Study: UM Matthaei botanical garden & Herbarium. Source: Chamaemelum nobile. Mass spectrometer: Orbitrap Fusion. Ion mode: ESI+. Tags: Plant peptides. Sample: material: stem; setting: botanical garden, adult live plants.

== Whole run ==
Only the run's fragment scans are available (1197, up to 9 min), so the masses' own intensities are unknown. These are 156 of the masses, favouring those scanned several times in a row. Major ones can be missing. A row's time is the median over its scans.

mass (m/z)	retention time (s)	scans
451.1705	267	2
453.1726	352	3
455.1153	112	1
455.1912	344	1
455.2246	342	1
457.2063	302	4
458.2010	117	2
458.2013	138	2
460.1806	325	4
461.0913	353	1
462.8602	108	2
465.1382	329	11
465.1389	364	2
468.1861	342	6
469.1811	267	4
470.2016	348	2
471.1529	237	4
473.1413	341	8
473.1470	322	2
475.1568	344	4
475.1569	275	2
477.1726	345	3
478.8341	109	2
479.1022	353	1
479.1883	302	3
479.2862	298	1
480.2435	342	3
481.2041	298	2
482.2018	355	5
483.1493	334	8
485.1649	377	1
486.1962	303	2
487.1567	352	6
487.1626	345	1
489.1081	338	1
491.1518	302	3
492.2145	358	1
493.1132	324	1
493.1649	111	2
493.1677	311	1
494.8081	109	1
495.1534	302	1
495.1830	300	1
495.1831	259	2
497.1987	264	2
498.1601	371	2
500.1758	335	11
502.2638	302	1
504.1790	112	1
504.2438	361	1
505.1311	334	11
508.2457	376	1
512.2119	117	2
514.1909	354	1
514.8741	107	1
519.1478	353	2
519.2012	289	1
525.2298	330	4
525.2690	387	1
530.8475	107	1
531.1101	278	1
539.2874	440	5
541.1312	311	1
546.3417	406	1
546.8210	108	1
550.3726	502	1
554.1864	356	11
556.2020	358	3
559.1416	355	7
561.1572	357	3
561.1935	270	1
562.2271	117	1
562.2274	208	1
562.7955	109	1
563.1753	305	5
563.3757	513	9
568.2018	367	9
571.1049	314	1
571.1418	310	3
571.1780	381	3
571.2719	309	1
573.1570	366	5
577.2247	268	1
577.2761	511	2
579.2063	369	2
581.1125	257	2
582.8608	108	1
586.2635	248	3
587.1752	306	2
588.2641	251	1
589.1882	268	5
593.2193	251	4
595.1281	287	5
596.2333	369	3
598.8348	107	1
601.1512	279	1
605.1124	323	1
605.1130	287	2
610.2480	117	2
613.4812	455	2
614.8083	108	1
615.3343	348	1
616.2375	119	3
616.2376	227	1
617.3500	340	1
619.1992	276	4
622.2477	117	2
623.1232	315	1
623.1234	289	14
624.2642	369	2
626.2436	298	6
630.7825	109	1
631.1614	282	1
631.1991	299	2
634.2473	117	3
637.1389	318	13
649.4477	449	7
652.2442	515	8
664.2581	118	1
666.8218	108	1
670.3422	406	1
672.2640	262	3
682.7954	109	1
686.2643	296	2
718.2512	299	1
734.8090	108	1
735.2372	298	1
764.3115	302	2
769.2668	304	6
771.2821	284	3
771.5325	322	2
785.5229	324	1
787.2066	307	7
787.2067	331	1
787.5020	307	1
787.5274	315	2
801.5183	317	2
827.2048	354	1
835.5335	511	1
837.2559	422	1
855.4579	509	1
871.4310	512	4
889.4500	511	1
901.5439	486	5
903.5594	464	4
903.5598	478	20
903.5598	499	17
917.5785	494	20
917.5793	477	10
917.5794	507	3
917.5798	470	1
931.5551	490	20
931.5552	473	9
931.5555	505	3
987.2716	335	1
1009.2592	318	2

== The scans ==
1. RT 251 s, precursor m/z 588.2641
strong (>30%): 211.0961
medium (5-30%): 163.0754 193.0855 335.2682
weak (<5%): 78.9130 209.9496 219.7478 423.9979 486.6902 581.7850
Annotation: [M+NH4]+ of C27H38O13; a weak lead is COc1cc(C(O)C(CO)Oc2c(OC)cc(CCCO)cc2OC)ccc1OC1OC(CO)C(O)C(O)C1O or something close to it. Class: Lignan glycosides.
Fragment ions: m/z 163.0754 C10H11O2+ | m/z 193.0855 C11H13O3+ | m/z 211.0961 C11H15O4+

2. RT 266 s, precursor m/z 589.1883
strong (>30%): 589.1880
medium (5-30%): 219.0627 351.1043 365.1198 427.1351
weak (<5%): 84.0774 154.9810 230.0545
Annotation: C27H34NaO13+; most likely C27H34O13 as [M+Na]+. No structure assigned. Class: Lignan glycosides.
Fragment ions: m/z 219.0627 C10H12NaO4+ | m/z 230.0545 C11H11NaO4+• | m/z 351.1043 C15H20NaO8+ | m/z 365.1198 C16H22NaO8+ | m/z 427.1351 C21H24NaO8+ | m/z 589.1880 C27H34NaO13+ (precursor)

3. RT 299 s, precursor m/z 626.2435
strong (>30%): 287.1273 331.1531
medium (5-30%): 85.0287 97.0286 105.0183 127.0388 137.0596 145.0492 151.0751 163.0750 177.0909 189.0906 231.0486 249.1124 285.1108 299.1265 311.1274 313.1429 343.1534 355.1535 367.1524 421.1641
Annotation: C29H40NO14+; most likely C29H36O14 as [M+NH4]+. No structure assigned.
Fragment ions: m/z 85.0287 C4H5O2+ | m/z 97.0286 C5H5O2+ | m/z 105.0183 C3H5O4+ | m/z 127.0388 C6H7O3+ | m/z 137.0596 C8H9O2+ | m/z 145.0492 C6H9O4+ | m/z 151.0751 C9H11O2+ | m/z 163.0750 C10H11O2+ | m/z 177.0909 C11H13O2+ | m/z 189.0906 C12H13O2+ | m/z 249.1124 C14H17O4+ | m/z 287.1273 C17H19O4+ | m/z 299.1265 C18H19O4+ | m/z 311.1274 C19H19O4+ | m/z 313.1429 C19H21O4+ | m/z 331.1531 C19H23O5+ | m/z 343.1534 C20H23O5+ | m/z 355.1535 C21H23O5+
Candidates for C29H36O14 [M+NH4]+, with the chance of each: COc1cc(C2Oc3c(OC)cc(CCCO)cc3C2COC2OC(COC(=O)CC(=O)O)C(O)C(O)C2O)ccc1O (in silico), p=21% | something else, p=79%

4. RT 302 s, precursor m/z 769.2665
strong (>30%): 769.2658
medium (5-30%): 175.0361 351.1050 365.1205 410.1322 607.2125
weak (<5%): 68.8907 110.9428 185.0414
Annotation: C37H46NaO16+; most likely C37H46O16 as [M+Na]+. No structure assigned.
Fragment ions: m/z 175.0361 C8H8NaO3+ | m/z 185.0414 C6H10NaO5+ | m/z 351.1050 C15H20NaO8+ | m/z 365.1205 C16H22NaO8+ | m/z 607.2125 C31H36NaO11+ | m/z 769.2658 C37H46NaO16+ (precursor)
Candidates for C37H46O16 [M+Na]+, with the chance of each: COc1cc(C2OCC3C(c4cc(OC)c(OC(CO)C(O)c5ccc(OC6OC(CO)C(O)C(O)C6O)c(OC)c5)c(OC)c4)OCC23)ccc1O (in silico), p=14% | COc1cc(C2OC(c3cc(OC)c(OC(CO)C(O)c4ccc(OC5OC(CO)C(O)C(O)C5O)c(OC)c4)c(OC)c3)C3COCC23)ccc1O, p=4% | something else, p=82%

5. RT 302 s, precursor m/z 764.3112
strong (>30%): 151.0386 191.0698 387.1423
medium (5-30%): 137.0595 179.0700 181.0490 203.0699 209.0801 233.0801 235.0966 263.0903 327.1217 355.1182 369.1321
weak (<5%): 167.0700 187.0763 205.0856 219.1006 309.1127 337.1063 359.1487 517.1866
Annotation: Comes out with scan 4, and together they fit one molecule, C37H46O16, as [M+Na]+ there and [M+NH4]+ here. [M+NH4]+ of C37H46O16; a weak lead is COc1cc(C2OC(c3cc(OC)c(OC(CO)C(O)c4ccc(OC5OC(CO)C(O)C(O)C5O)c(OC)c4)c(OC)c3)C3COCC23)ccc1O or something close to it. Class: Lignan glycosides.
Fragment ions: m/z 137.0595 C8H9O2+ | m/z 151.0386 C8H7O3+ | m/z 167.0700 C9H11O3+ | m/z 179.0700 C10H11O3+ | m/z 181.0490 C9H9O4+ | m/z 191.0698 C11H11O3+ | m/z 203.0699 C12H11O3+ | m/z 209.0801 C11H13O4+ | m/z 233.0801 C13H13O4+ | m/z 235.0966 C13H15O4+ | m/z 263.0903 C14H15O5+ | m/z 309.1127 C19H17O4+ | m/z 327.1217 C19H19O5+ | m/z 355.1182 C20H19O6+ | m/z 359.1487 C20H23O6+ | m/z 369.1321 C21H21O6+ | m/z 387.1423 C21H23O7+

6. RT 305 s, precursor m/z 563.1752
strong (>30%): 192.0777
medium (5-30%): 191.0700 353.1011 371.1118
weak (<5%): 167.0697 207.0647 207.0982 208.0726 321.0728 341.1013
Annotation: C27H31O13+; most likely C27H30O13 as [M+H]+. No structure assigned.
Fragment ions: m/z 167.0697 C9H11O3+ | m/z 191.0700 C11H11O3+ | m/z 192.0777 C11H12O3+• | m/z 207.0647 C11H11O4+ | m/z 353.1011 C20H17O6+ | m/z 371.1118 C20H19O7+

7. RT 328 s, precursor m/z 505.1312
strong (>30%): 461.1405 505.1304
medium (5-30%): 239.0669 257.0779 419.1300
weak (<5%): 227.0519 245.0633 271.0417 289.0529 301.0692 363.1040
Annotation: C22H26NaO12+; most likely C22H26O12 as [M+Na]+. No structure assigned.
Fragment ions: m/z 227.0519 C8H12NaO6+ | m/z 239.0669 C13H12NaO3+ | m/z 257.0779 C13H14NaO4+ | m/z 271.0417 C9H12NaO8+ | m/z 301.0692 C14H14NaO6+ | m/z 419.1300 C19H24NaO9+ | m/z 461.1405 C21H26NaO10+ | m/z 505.1304 C22H26NaO12+ (precursor)

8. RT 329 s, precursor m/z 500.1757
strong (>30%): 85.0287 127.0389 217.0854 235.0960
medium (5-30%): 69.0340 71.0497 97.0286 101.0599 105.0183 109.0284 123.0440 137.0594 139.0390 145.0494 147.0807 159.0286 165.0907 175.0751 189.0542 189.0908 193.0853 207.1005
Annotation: Elutes with scan 7, and together they fit one molecule, C22H26O12, as [M+Na]+ there and [M+NH4]+ here. That would make the ion C22H30NO12+.
Fragment ions: m/z 69.0340 C4H5O+ | m/z 71.0497 C4H7O+ | m/z 85.0287 C4H5O2+ | m/z 97.0286 C5H5O2+ | m/z 101.0599 C5H9O2+ | m/z 105.0183 C3H5O4+ | m/z 109.0284 C6H5O2+ | m/z 123.0440 C7H7O2+ | m/z 127.0389 C6H7O3+ | m/z 137.0594 C8H9O2+ | m/z 139.0390 C7H7O3+ | m/z 145.0494 C6H9O4+ | m/z 147.0807 C10H11O+ | m/z 159.0286 C6H7O5+ | m/z 165.0907 C10H13O2+ | m/z 175.0751 C11H11O2+ | m/z 189.0542 C11H9O3+ | m/z 189.0908 C12H13O2+ | m/z 193.0853 C11H13O3+ | m/z 217.0854 C13H13O3+ | m/z 235.0960 C13H15O4+

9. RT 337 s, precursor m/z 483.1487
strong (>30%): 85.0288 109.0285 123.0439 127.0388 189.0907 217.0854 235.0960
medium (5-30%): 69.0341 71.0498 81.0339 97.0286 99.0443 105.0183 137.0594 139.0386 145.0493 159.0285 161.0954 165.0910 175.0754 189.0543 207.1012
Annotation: Appears at about the same time as scan 7, and together they fit one molecule, C22H26O12, as [M+Na]+ there and [M+H]+ here. So this ion is probably C22H27O12+.
Fragment ions: m/z 69.0341 C4H5O+ | m/z 71.0498 C4H7O+ | m/z 81.0339 C5H5O+ | m/z 85.0288 C4H5O2+ | m/z 97.0286 C5H5O2+ | m/z 99.0443 C5H7O2+ | m/z 105.0183 C3H5O4+ | m/z 109.0285 C6H5O2+ | m/z 123.0439 C7H7O2+ | m/z 127.0388 C6H7O3+ | m/z 137.0594 C8H9O2+ | m/z 139.0386 C7H7O3+ | m/z 145.0493 C6H9O4+ | m/z 159.0285 C6H7O5+ | m/z 161.0954 C11H13O+ | m/z 165.0910 C10H13O2+ | m/z 175.0754 C11H11O2+ | m/z 189.0543 C11H9O3+ | m/z 189.0907 C12H13O2+ | m/z 207.1012 C12H15O3+ | m/z 217.0854 C13H13O3+ | m/z 235.0960 C13H15O4+

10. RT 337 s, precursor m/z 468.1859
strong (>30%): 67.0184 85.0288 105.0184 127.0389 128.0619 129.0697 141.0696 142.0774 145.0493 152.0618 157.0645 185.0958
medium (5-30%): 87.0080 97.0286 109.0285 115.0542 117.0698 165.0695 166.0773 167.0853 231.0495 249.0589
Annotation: C22H30NO10+; most likely C22H26O10 as [M+NH4]+. No structure assigned. Class: Fatty Acyls.
Fragment ions: m/z 67.0184 C4H3O+ | m/z 85.0288 C4H5O2+ | m/z 87.0080 C3H3O3+ | m/z 97.0286 C5H5O2+ | m/z 105.0184 C3H5O4+ | m/z 109.0285 C6H5O2+ | m/z 115.0542 C9H7+ | m/z 117.0698 C9H9+ | m/z 127.0389 C6H7O3+ | m/z 128.0619 C10H8+• | m/z 129.0697 C10H9+ | m/z 141.0696 C11H9+ | m/z 142.0774 C11H10+• | m/z 145.0493 C6H9O4+ | m/z 152.0618 C12H8+• | m/z 157.0645 C11H9O+ | m/z 165.0695 C13H9+ | m/z 166.0773 C13H10+• | m/z 167.0853 C13H11+ | m/z 185.0958 C13H13O+ | m/z 231.0495 C9H11O7+

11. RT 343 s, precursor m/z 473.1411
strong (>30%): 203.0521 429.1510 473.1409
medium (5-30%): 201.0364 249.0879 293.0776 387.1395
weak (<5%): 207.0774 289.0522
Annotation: Comes out with scan 10, and together they fit one molecule, C22H26O10, as [M+NH4]+ there and [M+Na]+ here. The ion is then C22H26NaO10+.
Fragment ions: m/z 201.0364 C6H10NaO6+ | m/z 203.0521 C6H12NaO6+ | m/z 207.0774 C13H12NaO+ | m/z 249.0879 C15H14NaO2+ | m/z 289.0522 C9H14NaO9+ | m/z 293.0776 C16H14NaO4+ | m/z 429.1510 C21H26NaO8+ | m/z 473.1409 C22H26NaO10+ (precursor)
Candidates for C22H26O10 [M+Na]+, with the chance of each: CC#CC#CC#CC=CCCC(COC(=O)CC(=O)O)OC1OC(CO)C(O)C(O)C1O, p=18% | something else, p=82%

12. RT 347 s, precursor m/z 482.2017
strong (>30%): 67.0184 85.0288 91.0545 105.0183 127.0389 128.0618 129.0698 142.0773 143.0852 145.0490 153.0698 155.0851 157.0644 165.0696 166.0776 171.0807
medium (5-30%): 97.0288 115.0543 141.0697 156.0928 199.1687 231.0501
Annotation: C23H32NO10+; most likely C23H28O10 as [M+NH4]+. No structure assigned. Class: Fatty Acyls.
Fragment ions: m/z 67.0184 C4H3O+ | m/z 85.0288 C4H5O2+ | m/z 91.0545 C7H7+ | m/z 97.0288 C5H5O2+ | m/z 105.0183 C3H5O4+ | m/z 115.0543 C9H7+ | m/z 127.0389 C6H7O3+ | m/z 128.0618 C10H8+• | m/z 129.0698 C10H9+ | m/z 141.0697 C11H9+ | m/z 142.0773 C11H10+• | m/z 143.0852 C11H11+ | m/z 145.0490 C6H9O4+ | m/z 153.0698 C12H9+ | m/z 155.0851 C12H11+ | m/z 156.0928 C12H12+• | m/z 157.0644 C11H9O+ | m/z 165.0696 C13H9+ | m/z 166.0776 C13H10+• | m/z 171.0807 C12H11O+ | m/z 199.1687 C12H23O2+ | m/z 231.0501 C9H11O7+

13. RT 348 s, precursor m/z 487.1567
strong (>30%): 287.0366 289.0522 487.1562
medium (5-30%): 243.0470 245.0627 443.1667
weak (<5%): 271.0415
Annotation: Appears at about the same time as scan 12, and together they fit one molecule, C23H28O10, as [M+NH4]+ there and [M+Na]+ here. So this ion is probably C23H28NaO10+.
Fragment ions: m/z 243.0470 C8H12NaO7+ | m/z 245.0627 C8H14NaO7+ | m/z 287.0366 C9H12NaO9+ | m/z 289.0522 C9H14NaO9+ | m/z 443.1667 C22H28NaO8+ | m/z 487.1562 C23H28NaO10+ (precursor)

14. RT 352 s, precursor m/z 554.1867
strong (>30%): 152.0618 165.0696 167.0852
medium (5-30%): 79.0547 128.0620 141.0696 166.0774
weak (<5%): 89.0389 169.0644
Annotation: C25H32NO13+; most likely C25H28O13 as [M+NH4]+. No structure assigned. This ion alone may not settle the call.
Fragment ions: m/z 79.0547 C6H7+ | m/z 89.0389 C7H5+ | m/z 141.0696 C11H9+ | m/z 152.0618 C12H8+• | m/z 165.0696 C13H9+ | m/z 166.0774 C13H10+• | m/z 167.0852 C13H11+ | m/z 169.0644 C12H9O+

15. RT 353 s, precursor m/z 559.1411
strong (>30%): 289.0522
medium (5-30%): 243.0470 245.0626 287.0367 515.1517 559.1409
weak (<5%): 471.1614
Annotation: Comes out with scan 14, and the two masses fit one molecule, C25H28O13, as [M+NH4]+ there and [M+Na]+ here. So this ion is probably C25H28NaO13+.
Fragment ions: m/z 243.0470 C8H12NaO7+ | m/z 245.0626 C8H14NaO7+ | m/z 287.0367 C9H12NaO9+ | m/z 289.0522 C9H14NaO9+ | m/z 471.1614 C23H28NaO9+ | m/z 515.1517 C24H28NaO11+ | m/z 559.1409 C25H28NaO13+ (precursor)

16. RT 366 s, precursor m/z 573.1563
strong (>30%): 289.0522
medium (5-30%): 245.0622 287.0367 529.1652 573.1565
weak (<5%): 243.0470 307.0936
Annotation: C26H30NaO13+; most likely C26H30O13 as [M+Na]+. No structure assigned.
Fragment ions: m/z 245.0622 C8H14NaO7+ | m/z 287.0367 C9H12NaO9+ | m/z 289.0522 C9H14NaO9+ | m/z 307.0936 C17H16NaO4+ | m/z 573.1565 C26H30NaO13+ (precursor)

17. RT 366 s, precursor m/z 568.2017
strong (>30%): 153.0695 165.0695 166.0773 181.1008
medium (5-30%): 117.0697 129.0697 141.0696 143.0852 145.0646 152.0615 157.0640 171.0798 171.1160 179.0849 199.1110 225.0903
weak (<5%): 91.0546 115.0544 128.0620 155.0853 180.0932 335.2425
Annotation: Appears at about the same time as scan 16, and the two masses fit one molecule, C26H30O13, as [M+Na]+ there and [M+NH4]+ here. So this ion is probably C26H34NO13+.
Fragment ions: m/z 91.0546 C7H7+ | m/z 115.0544 C9H7+ | m/z 117.0697 C9H9+ | m/z 129.0697 C10H9+ | m/z 141.0696 C11H9+ | m/z 143.0852 C11H11+ | m/z 145.0646 C10H9O+ | m/z 153.0695 C12H9+ | m/z 155.0853 C12H11+ | m/z 157.0640 C11H9O+ | m/z 165.0695 C13H9+ | m/z 166.0773 C13H10+• | m/z 171.0798 C12H11O+ | m/z 171.1160 C13H15+ | m/z 179.0849 C14H11+ | m/z 181.1008 C14H13+ | m/z 199.1110 C14H15O+ | m/z 225.0903 C15H13O2+

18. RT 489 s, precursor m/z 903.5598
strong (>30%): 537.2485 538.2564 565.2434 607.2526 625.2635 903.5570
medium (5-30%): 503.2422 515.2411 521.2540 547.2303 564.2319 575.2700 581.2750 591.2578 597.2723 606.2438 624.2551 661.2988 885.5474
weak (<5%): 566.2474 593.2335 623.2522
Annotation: [M+H]+ of C55H74N4O7; a weak lead is C=Cc1c(C)c2cc3nc(c4c5nc(cc6[nH]c(cc1[nH]2)c(C)c6CC)C(C)=C5C(=O)OC4(O)C(=O)OC)C(CCC(=O)OCC=C(C)CCCC(C)CCCC(C)CCCC(C)C)C3C or something close to it.
Fragment ions: m/z 515.2411 C32H35O6+ | m/z 537.2485 C32H33N4O4+ | m/z 538.2564 C29H36N3O7+ | m/z 547.2303 C30H33N3O7+• | m/z 565.2434 C33H33N4O5+ | m/z 581.2750 C34H37N4O5+ | m/z 591.2578 C35H35N4O5+ | m/z 597.2723 C34H37N4O6+ | m/z 607.2526 C35H35N4O6+ | m/z 625.2635 C35H37N4O7+ | m/z 903.5570 C55H75N4O7+ (precursor)

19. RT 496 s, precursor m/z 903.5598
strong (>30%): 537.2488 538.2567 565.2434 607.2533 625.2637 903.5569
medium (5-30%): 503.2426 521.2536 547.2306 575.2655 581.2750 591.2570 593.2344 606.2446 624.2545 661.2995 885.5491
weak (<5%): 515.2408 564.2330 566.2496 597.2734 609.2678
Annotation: [M+H]+ of C55H74N4O7; a weak lead is C=Cc1c(C)c2cc3nc(c4c5nc(cc6[nH]c(cc1[nH]2)c(C)c6CC)C(C)=C5C(=O)OC4(O)C(=O)OC)C(CCC(=O)OCC=C(C)CCCC(C)CCCC(C)CCCC(C)C)C3C or something close to it.
Fragment ions: m/z 515.2408 C32H35O6+ | m/z 537.2488 C32H33N4O4+ | m/z 565.2434 C33H33N4O5+ | m/z 575.2655 C35H35N4O4+ | m/z 581.2750 C34H37N4O5+ | m/z 597.2734 C34H37N4O6+ | m/z 607.2533 C35H35N4O6+ | m/z 625.2637 C35H37N4O7+ | m/z 661.2995 C39H41N4O6+ | m/z 885.5491 C55H73N4O6+ | m/z 903.5569 C55H75N4O7+ (precursor)

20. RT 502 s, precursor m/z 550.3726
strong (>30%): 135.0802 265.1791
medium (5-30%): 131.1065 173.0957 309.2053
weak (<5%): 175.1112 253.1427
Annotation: [M+NH4]+ of C31H48O7; best candidate, uncertain: CCCCOCCOCC(O)COc1ccc(C(C)(C)c2ccc(OCC(O)COCCCC)cc2)cc1. Class: Benzene and substituted derivatives.
Fragment ions: m/z 131.1065 C7H15O2+ | m/z 135.0802 C9H11O+ | m/z 173.0957 C12H13O+ | m/z 253.1427 C14H21O4+ | m/z 265.1791 C16H25O3+ | m/z 309.2053 C18H29O4+
Candidates for C31H48O7 [M+NH4]+, with the chance of each: CCCCOCCOCC(O)COc1ccc(C(C)(C)c2ccc(OCC(O)COCCCC)cc2)cc1, p=65% | CC(C)COCCOCC(O)COc1ccc(C(C)(C)c2ccc(OCC(O)COCC(C)C)cc2)cc1 (in silico), p=3% | something else, p=32%

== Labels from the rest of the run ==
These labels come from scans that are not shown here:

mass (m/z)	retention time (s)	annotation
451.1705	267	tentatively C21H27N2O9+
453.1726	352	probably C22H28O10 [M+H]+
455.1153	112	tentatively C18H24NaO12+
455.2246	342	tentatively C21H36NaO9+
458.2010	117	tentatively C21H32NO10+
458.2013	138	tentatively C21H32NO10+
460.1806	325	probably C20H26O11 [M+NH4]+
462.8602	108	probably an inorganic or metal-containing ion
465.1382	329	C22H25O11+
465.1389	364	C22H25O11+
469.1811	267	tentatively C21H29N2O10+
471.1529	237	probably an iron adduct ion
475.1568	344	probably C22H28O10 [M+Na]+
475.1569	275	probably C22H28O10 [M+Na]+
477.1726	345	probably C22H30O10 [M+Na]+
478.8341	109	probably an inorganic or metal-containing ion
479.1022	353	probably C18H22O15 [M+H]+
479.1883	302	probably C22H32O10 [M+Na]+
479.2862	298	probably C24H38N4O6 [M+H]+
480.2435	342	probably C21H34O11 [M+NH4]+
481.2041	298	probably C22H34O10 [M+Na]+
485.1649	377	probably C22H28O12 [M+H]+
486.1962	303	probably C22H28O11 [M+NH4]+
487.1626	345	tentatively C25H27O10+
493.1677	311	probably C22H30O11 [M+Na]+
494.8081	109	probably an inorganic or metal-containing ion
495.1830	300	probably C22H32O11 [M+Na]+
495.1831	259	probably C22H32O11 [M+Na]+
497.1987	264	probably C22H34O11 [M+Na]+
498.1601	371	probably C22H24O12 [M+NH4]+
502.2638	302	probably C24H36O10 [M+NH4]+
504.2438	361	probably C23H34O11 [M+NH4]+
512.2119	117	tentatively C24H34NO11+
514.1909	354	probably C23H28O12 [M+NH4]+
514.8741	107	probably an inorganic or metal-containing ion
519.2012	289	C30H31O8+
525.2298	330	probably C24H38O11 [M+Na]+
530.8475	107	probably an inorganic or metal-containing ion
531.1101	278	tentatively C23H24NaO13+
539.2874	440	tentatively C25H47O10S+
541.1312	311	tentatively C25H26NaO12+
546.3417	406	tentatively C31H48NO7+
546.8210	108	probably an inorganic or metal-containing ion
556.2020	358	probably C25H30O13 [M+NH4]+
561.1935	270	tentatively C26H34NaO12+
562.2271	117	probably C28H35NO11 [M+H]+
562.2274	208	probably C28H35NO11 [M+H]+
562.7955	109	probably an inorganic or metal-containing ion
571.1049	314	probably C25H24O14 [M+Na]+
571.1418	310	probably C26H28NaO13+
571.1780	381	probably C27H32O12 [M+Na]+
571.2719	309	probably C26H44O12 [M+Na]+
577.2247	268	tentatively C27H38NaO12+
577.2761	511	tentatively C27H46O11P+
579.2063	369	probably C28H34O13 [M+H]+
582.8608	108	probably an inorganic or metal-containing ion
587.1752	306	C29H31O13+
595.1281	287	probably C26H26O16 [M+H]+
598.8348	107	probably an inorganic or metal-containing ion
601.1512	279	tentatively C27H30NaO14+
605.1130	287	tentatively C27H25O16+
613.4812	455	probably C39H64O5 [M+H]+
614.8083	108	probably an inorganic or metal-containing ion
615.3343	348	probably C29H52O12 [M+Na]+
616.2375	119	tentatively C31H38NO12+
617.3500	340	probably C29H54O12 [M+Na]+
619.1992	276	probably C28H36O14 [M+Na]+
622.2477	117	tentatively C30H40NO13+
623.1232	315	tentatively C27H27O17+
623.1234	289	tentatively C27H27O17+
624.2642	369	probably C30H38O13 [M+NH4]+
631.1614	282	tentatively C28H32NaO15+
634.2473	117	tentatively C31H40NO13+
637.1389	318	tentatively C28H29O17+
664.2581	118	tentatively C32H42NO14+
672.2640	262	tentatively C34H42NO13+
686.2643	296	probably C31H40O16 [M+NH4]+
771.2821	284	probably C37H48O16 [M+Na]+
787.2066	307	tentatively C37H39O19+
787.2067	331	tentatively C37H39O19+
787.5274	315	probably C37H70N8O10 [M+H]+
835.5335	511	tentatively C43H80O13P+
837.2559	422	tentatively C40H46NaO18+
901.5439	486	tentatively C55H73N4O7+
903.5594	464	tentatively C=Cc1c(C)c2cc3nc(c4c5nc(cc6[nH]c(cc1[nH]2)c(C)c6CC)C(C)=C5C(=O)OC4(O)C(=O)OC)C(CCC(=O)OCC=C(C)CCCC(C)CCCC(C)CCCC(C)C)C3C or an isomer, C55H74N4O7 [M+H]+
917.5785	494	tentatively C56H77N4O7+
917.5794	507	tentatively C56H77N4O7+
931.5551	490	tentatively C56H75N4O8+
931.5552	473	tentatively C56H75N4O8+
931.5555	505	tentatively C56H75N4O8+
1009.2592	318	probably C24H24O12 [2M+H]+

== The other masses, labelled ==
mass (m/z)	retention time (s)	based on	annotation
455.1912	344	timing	probably [M+H]+ of the molecule that gives 477.1726 (C22H30O10)
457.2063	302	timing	probably [M+H]+ of the molecule that gives 479.1883 (C22H32O10)
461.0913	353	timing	probably [M+H-H2O]+ of the molecule that gives 479.1022 (C18H22O15)
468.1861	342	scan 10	probably C22H26O10 [M+NH4]+
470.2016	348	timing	probably [M+NH4]+ of the molecule that gives 475.1568 (C22H28O10)
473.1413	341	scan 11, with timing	probably [M+Na]+ of the molecule that gives 468.1861 (C22H26O10)
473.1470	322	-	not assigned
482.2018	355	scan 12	probably C23H28O10 [M+NH4]+
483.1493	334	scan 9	probably C22H26O12 [M+H]+
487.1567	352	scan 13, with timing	probably [M+Na]+ of the molecule that gives 482.2018 (C23H28O10)
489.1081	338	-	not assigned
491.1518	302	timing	probably [M+Na]+ of the molecule that gives 486.1962 (C22H28O11)
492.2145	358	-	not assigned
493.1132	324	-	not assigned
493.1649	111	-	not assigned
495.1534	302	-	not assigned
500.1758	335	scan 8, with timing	probably [M+NH4]+ of the molecule that gives 483.1493 (C22H26O12)
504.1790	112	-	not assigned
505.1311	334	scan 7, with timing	probably [M+Na]+ of the molecule that gives 483.1493 (C22H26O12)
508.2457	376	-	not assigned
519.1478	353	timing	probably [M+Na]+ of the molecule that gives 514.1909 (C23H28O12)
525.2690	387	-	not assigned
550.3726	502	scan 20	tentatively CCCCOCCOCC(O)COc1ccc(C(C)(C)c2ccc(OCC(O)COCCCC)cc2)cc1, C31H48O7 [M+NH4]+, usually a lab contaminant
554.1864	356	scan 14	probably C25H28O13 [M+NH4]+
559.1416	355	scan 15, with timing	probably [M+Na]+ of the molecule that gives 554.1864 (C25H28O13)
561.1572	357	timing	probably [M+Na]+ of the molecule that gives 556.2020 (C25H30O13)
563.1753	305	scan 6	probably C27H30O13 [M+H]+
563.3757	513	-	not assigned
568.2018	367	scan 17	probably C26H30O13 [M+NH4]+
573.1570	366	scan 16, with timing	probably [M+Na]+ of the molecule that gives 568.2018 (C26H30O13)
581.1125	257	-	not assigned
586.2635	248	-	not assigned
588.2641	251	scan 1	tentatively COc1cc(C(O)C(CO)Oc2c(OC)cc(CCCO)cc2OC)ccc1OC1OC(CO)C(O)C(O)C1O or an isomer, C27H38O13 [M+NH4]+
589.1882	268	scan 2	probably C27H34O13 [M+Na]+
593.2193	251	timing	probably [M+Na]+ of the molecule that gives 588.2641 (C27H38O13)
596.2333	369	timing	probably [M+NH4]+ of the molecule that gives 579.2063 (C28H34O13)
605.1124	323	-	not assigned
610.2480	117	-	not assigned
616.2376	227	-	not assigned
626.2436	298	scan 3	probably C29H36O14 [M+NH4]+
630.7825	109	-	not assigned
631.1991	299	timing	probably [M+Na]+ of the molecule that gives 626.2436 (C29H36O14)
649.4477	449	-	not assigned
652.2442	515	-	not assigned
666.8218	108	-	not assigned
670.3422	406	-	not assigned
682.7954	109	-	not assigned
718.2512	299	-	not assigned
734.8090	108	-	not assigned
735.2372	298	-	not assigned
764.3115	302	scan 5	tentatively COc1cc(C2OC(c3cc(OC)c(OC(CO)C(O)c4ccc(OC5OC(CO)C(O)C(O)C5O)c(OC)c4)c(OC)c3)C3COCC23)ccc1O or an isomer, C37H46O16 [M+NH4]+
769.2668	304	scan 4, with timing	probably [M+Na]+ of the molecule that gives 764.3115 (C37H46O16)
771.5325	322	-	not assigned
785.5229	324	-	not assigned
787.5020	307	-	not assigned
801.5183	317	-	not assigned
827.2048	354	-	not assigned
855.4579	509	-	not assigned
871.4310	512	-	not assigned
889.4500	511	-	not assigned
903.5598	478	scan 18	tentatively C=Cc1c(C)c2cc3nc(c4c5nc(cc6[nH]c(cc1[nH]2)c(C)c6CC)C(C)=C5C(=O)OC4(O)C(=O)OC)C(CCC(=O)OCC=C(C)CCCC(C)CCCC(C)CCCC(C)C)C3C or an isomer, C55H74N4O7 [M+H]+
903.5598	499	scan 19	tentatively C=Cc1c(C)c2cc3nc(c4c5nc(cc6[nH]c(cc1[nH]2)c(C)c6CC)C(C)=C5C(=O)OC4(O)C(=O)OC)C(CCC(=O)OCC=C(C)CCCC(C)CCCC(C)CCCC(C)C)C3C or an isomer, C55H74N4O7 [M+H]+
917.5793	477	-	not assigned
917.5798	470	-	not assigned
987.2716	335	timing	probably [2M+Na]+ of the molecule that gives 483.1493 (C22H26O12)

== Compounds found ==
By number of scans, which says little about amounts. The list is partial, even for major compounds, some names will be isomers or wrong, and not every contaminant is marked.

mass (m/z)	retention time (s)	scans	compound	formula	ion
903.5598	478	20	tentatively C=Cc1c(C)c2cc3nc(c4c5nc(cc6[nH]c(cc1[nH]2)c(C)c6CC)C(C)=C5C(=O)OC4(O)C(=O)OC)C(CCC(=O)OCC=C(C)CCCC(C)CCCC(C)CCCC(C)C)C3C or an isomer	C55H74N4O7	[M+H]+
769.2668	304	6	tentatively COc1cc(C2OC(c3cc(OC)c(OC(CO)C(O)c4ccc(OC5OC(CO)C(O)C(O)C5O)c(OC)c4)c(OC)c3)C3COCC23)ccc1O or an isomer	C37H46O16	probably [M+Na]+
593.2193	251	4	tentatively COc1cc(C(O)C(CO)Oc2c(OC)cc(CCCO)cc2OC)ccc1OC1OC(CO)C(O)C(O)C1O or an isomer	C27H38O13	probably [M+Na]+
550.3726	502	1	tentatively CCCCOCCOCC(O)COc1ccc(C(C)(C)c2ccc(OCC(O)COCCCC)cc2)cc1, usually a lab contaminant	C31H48O7	[M+NH4]+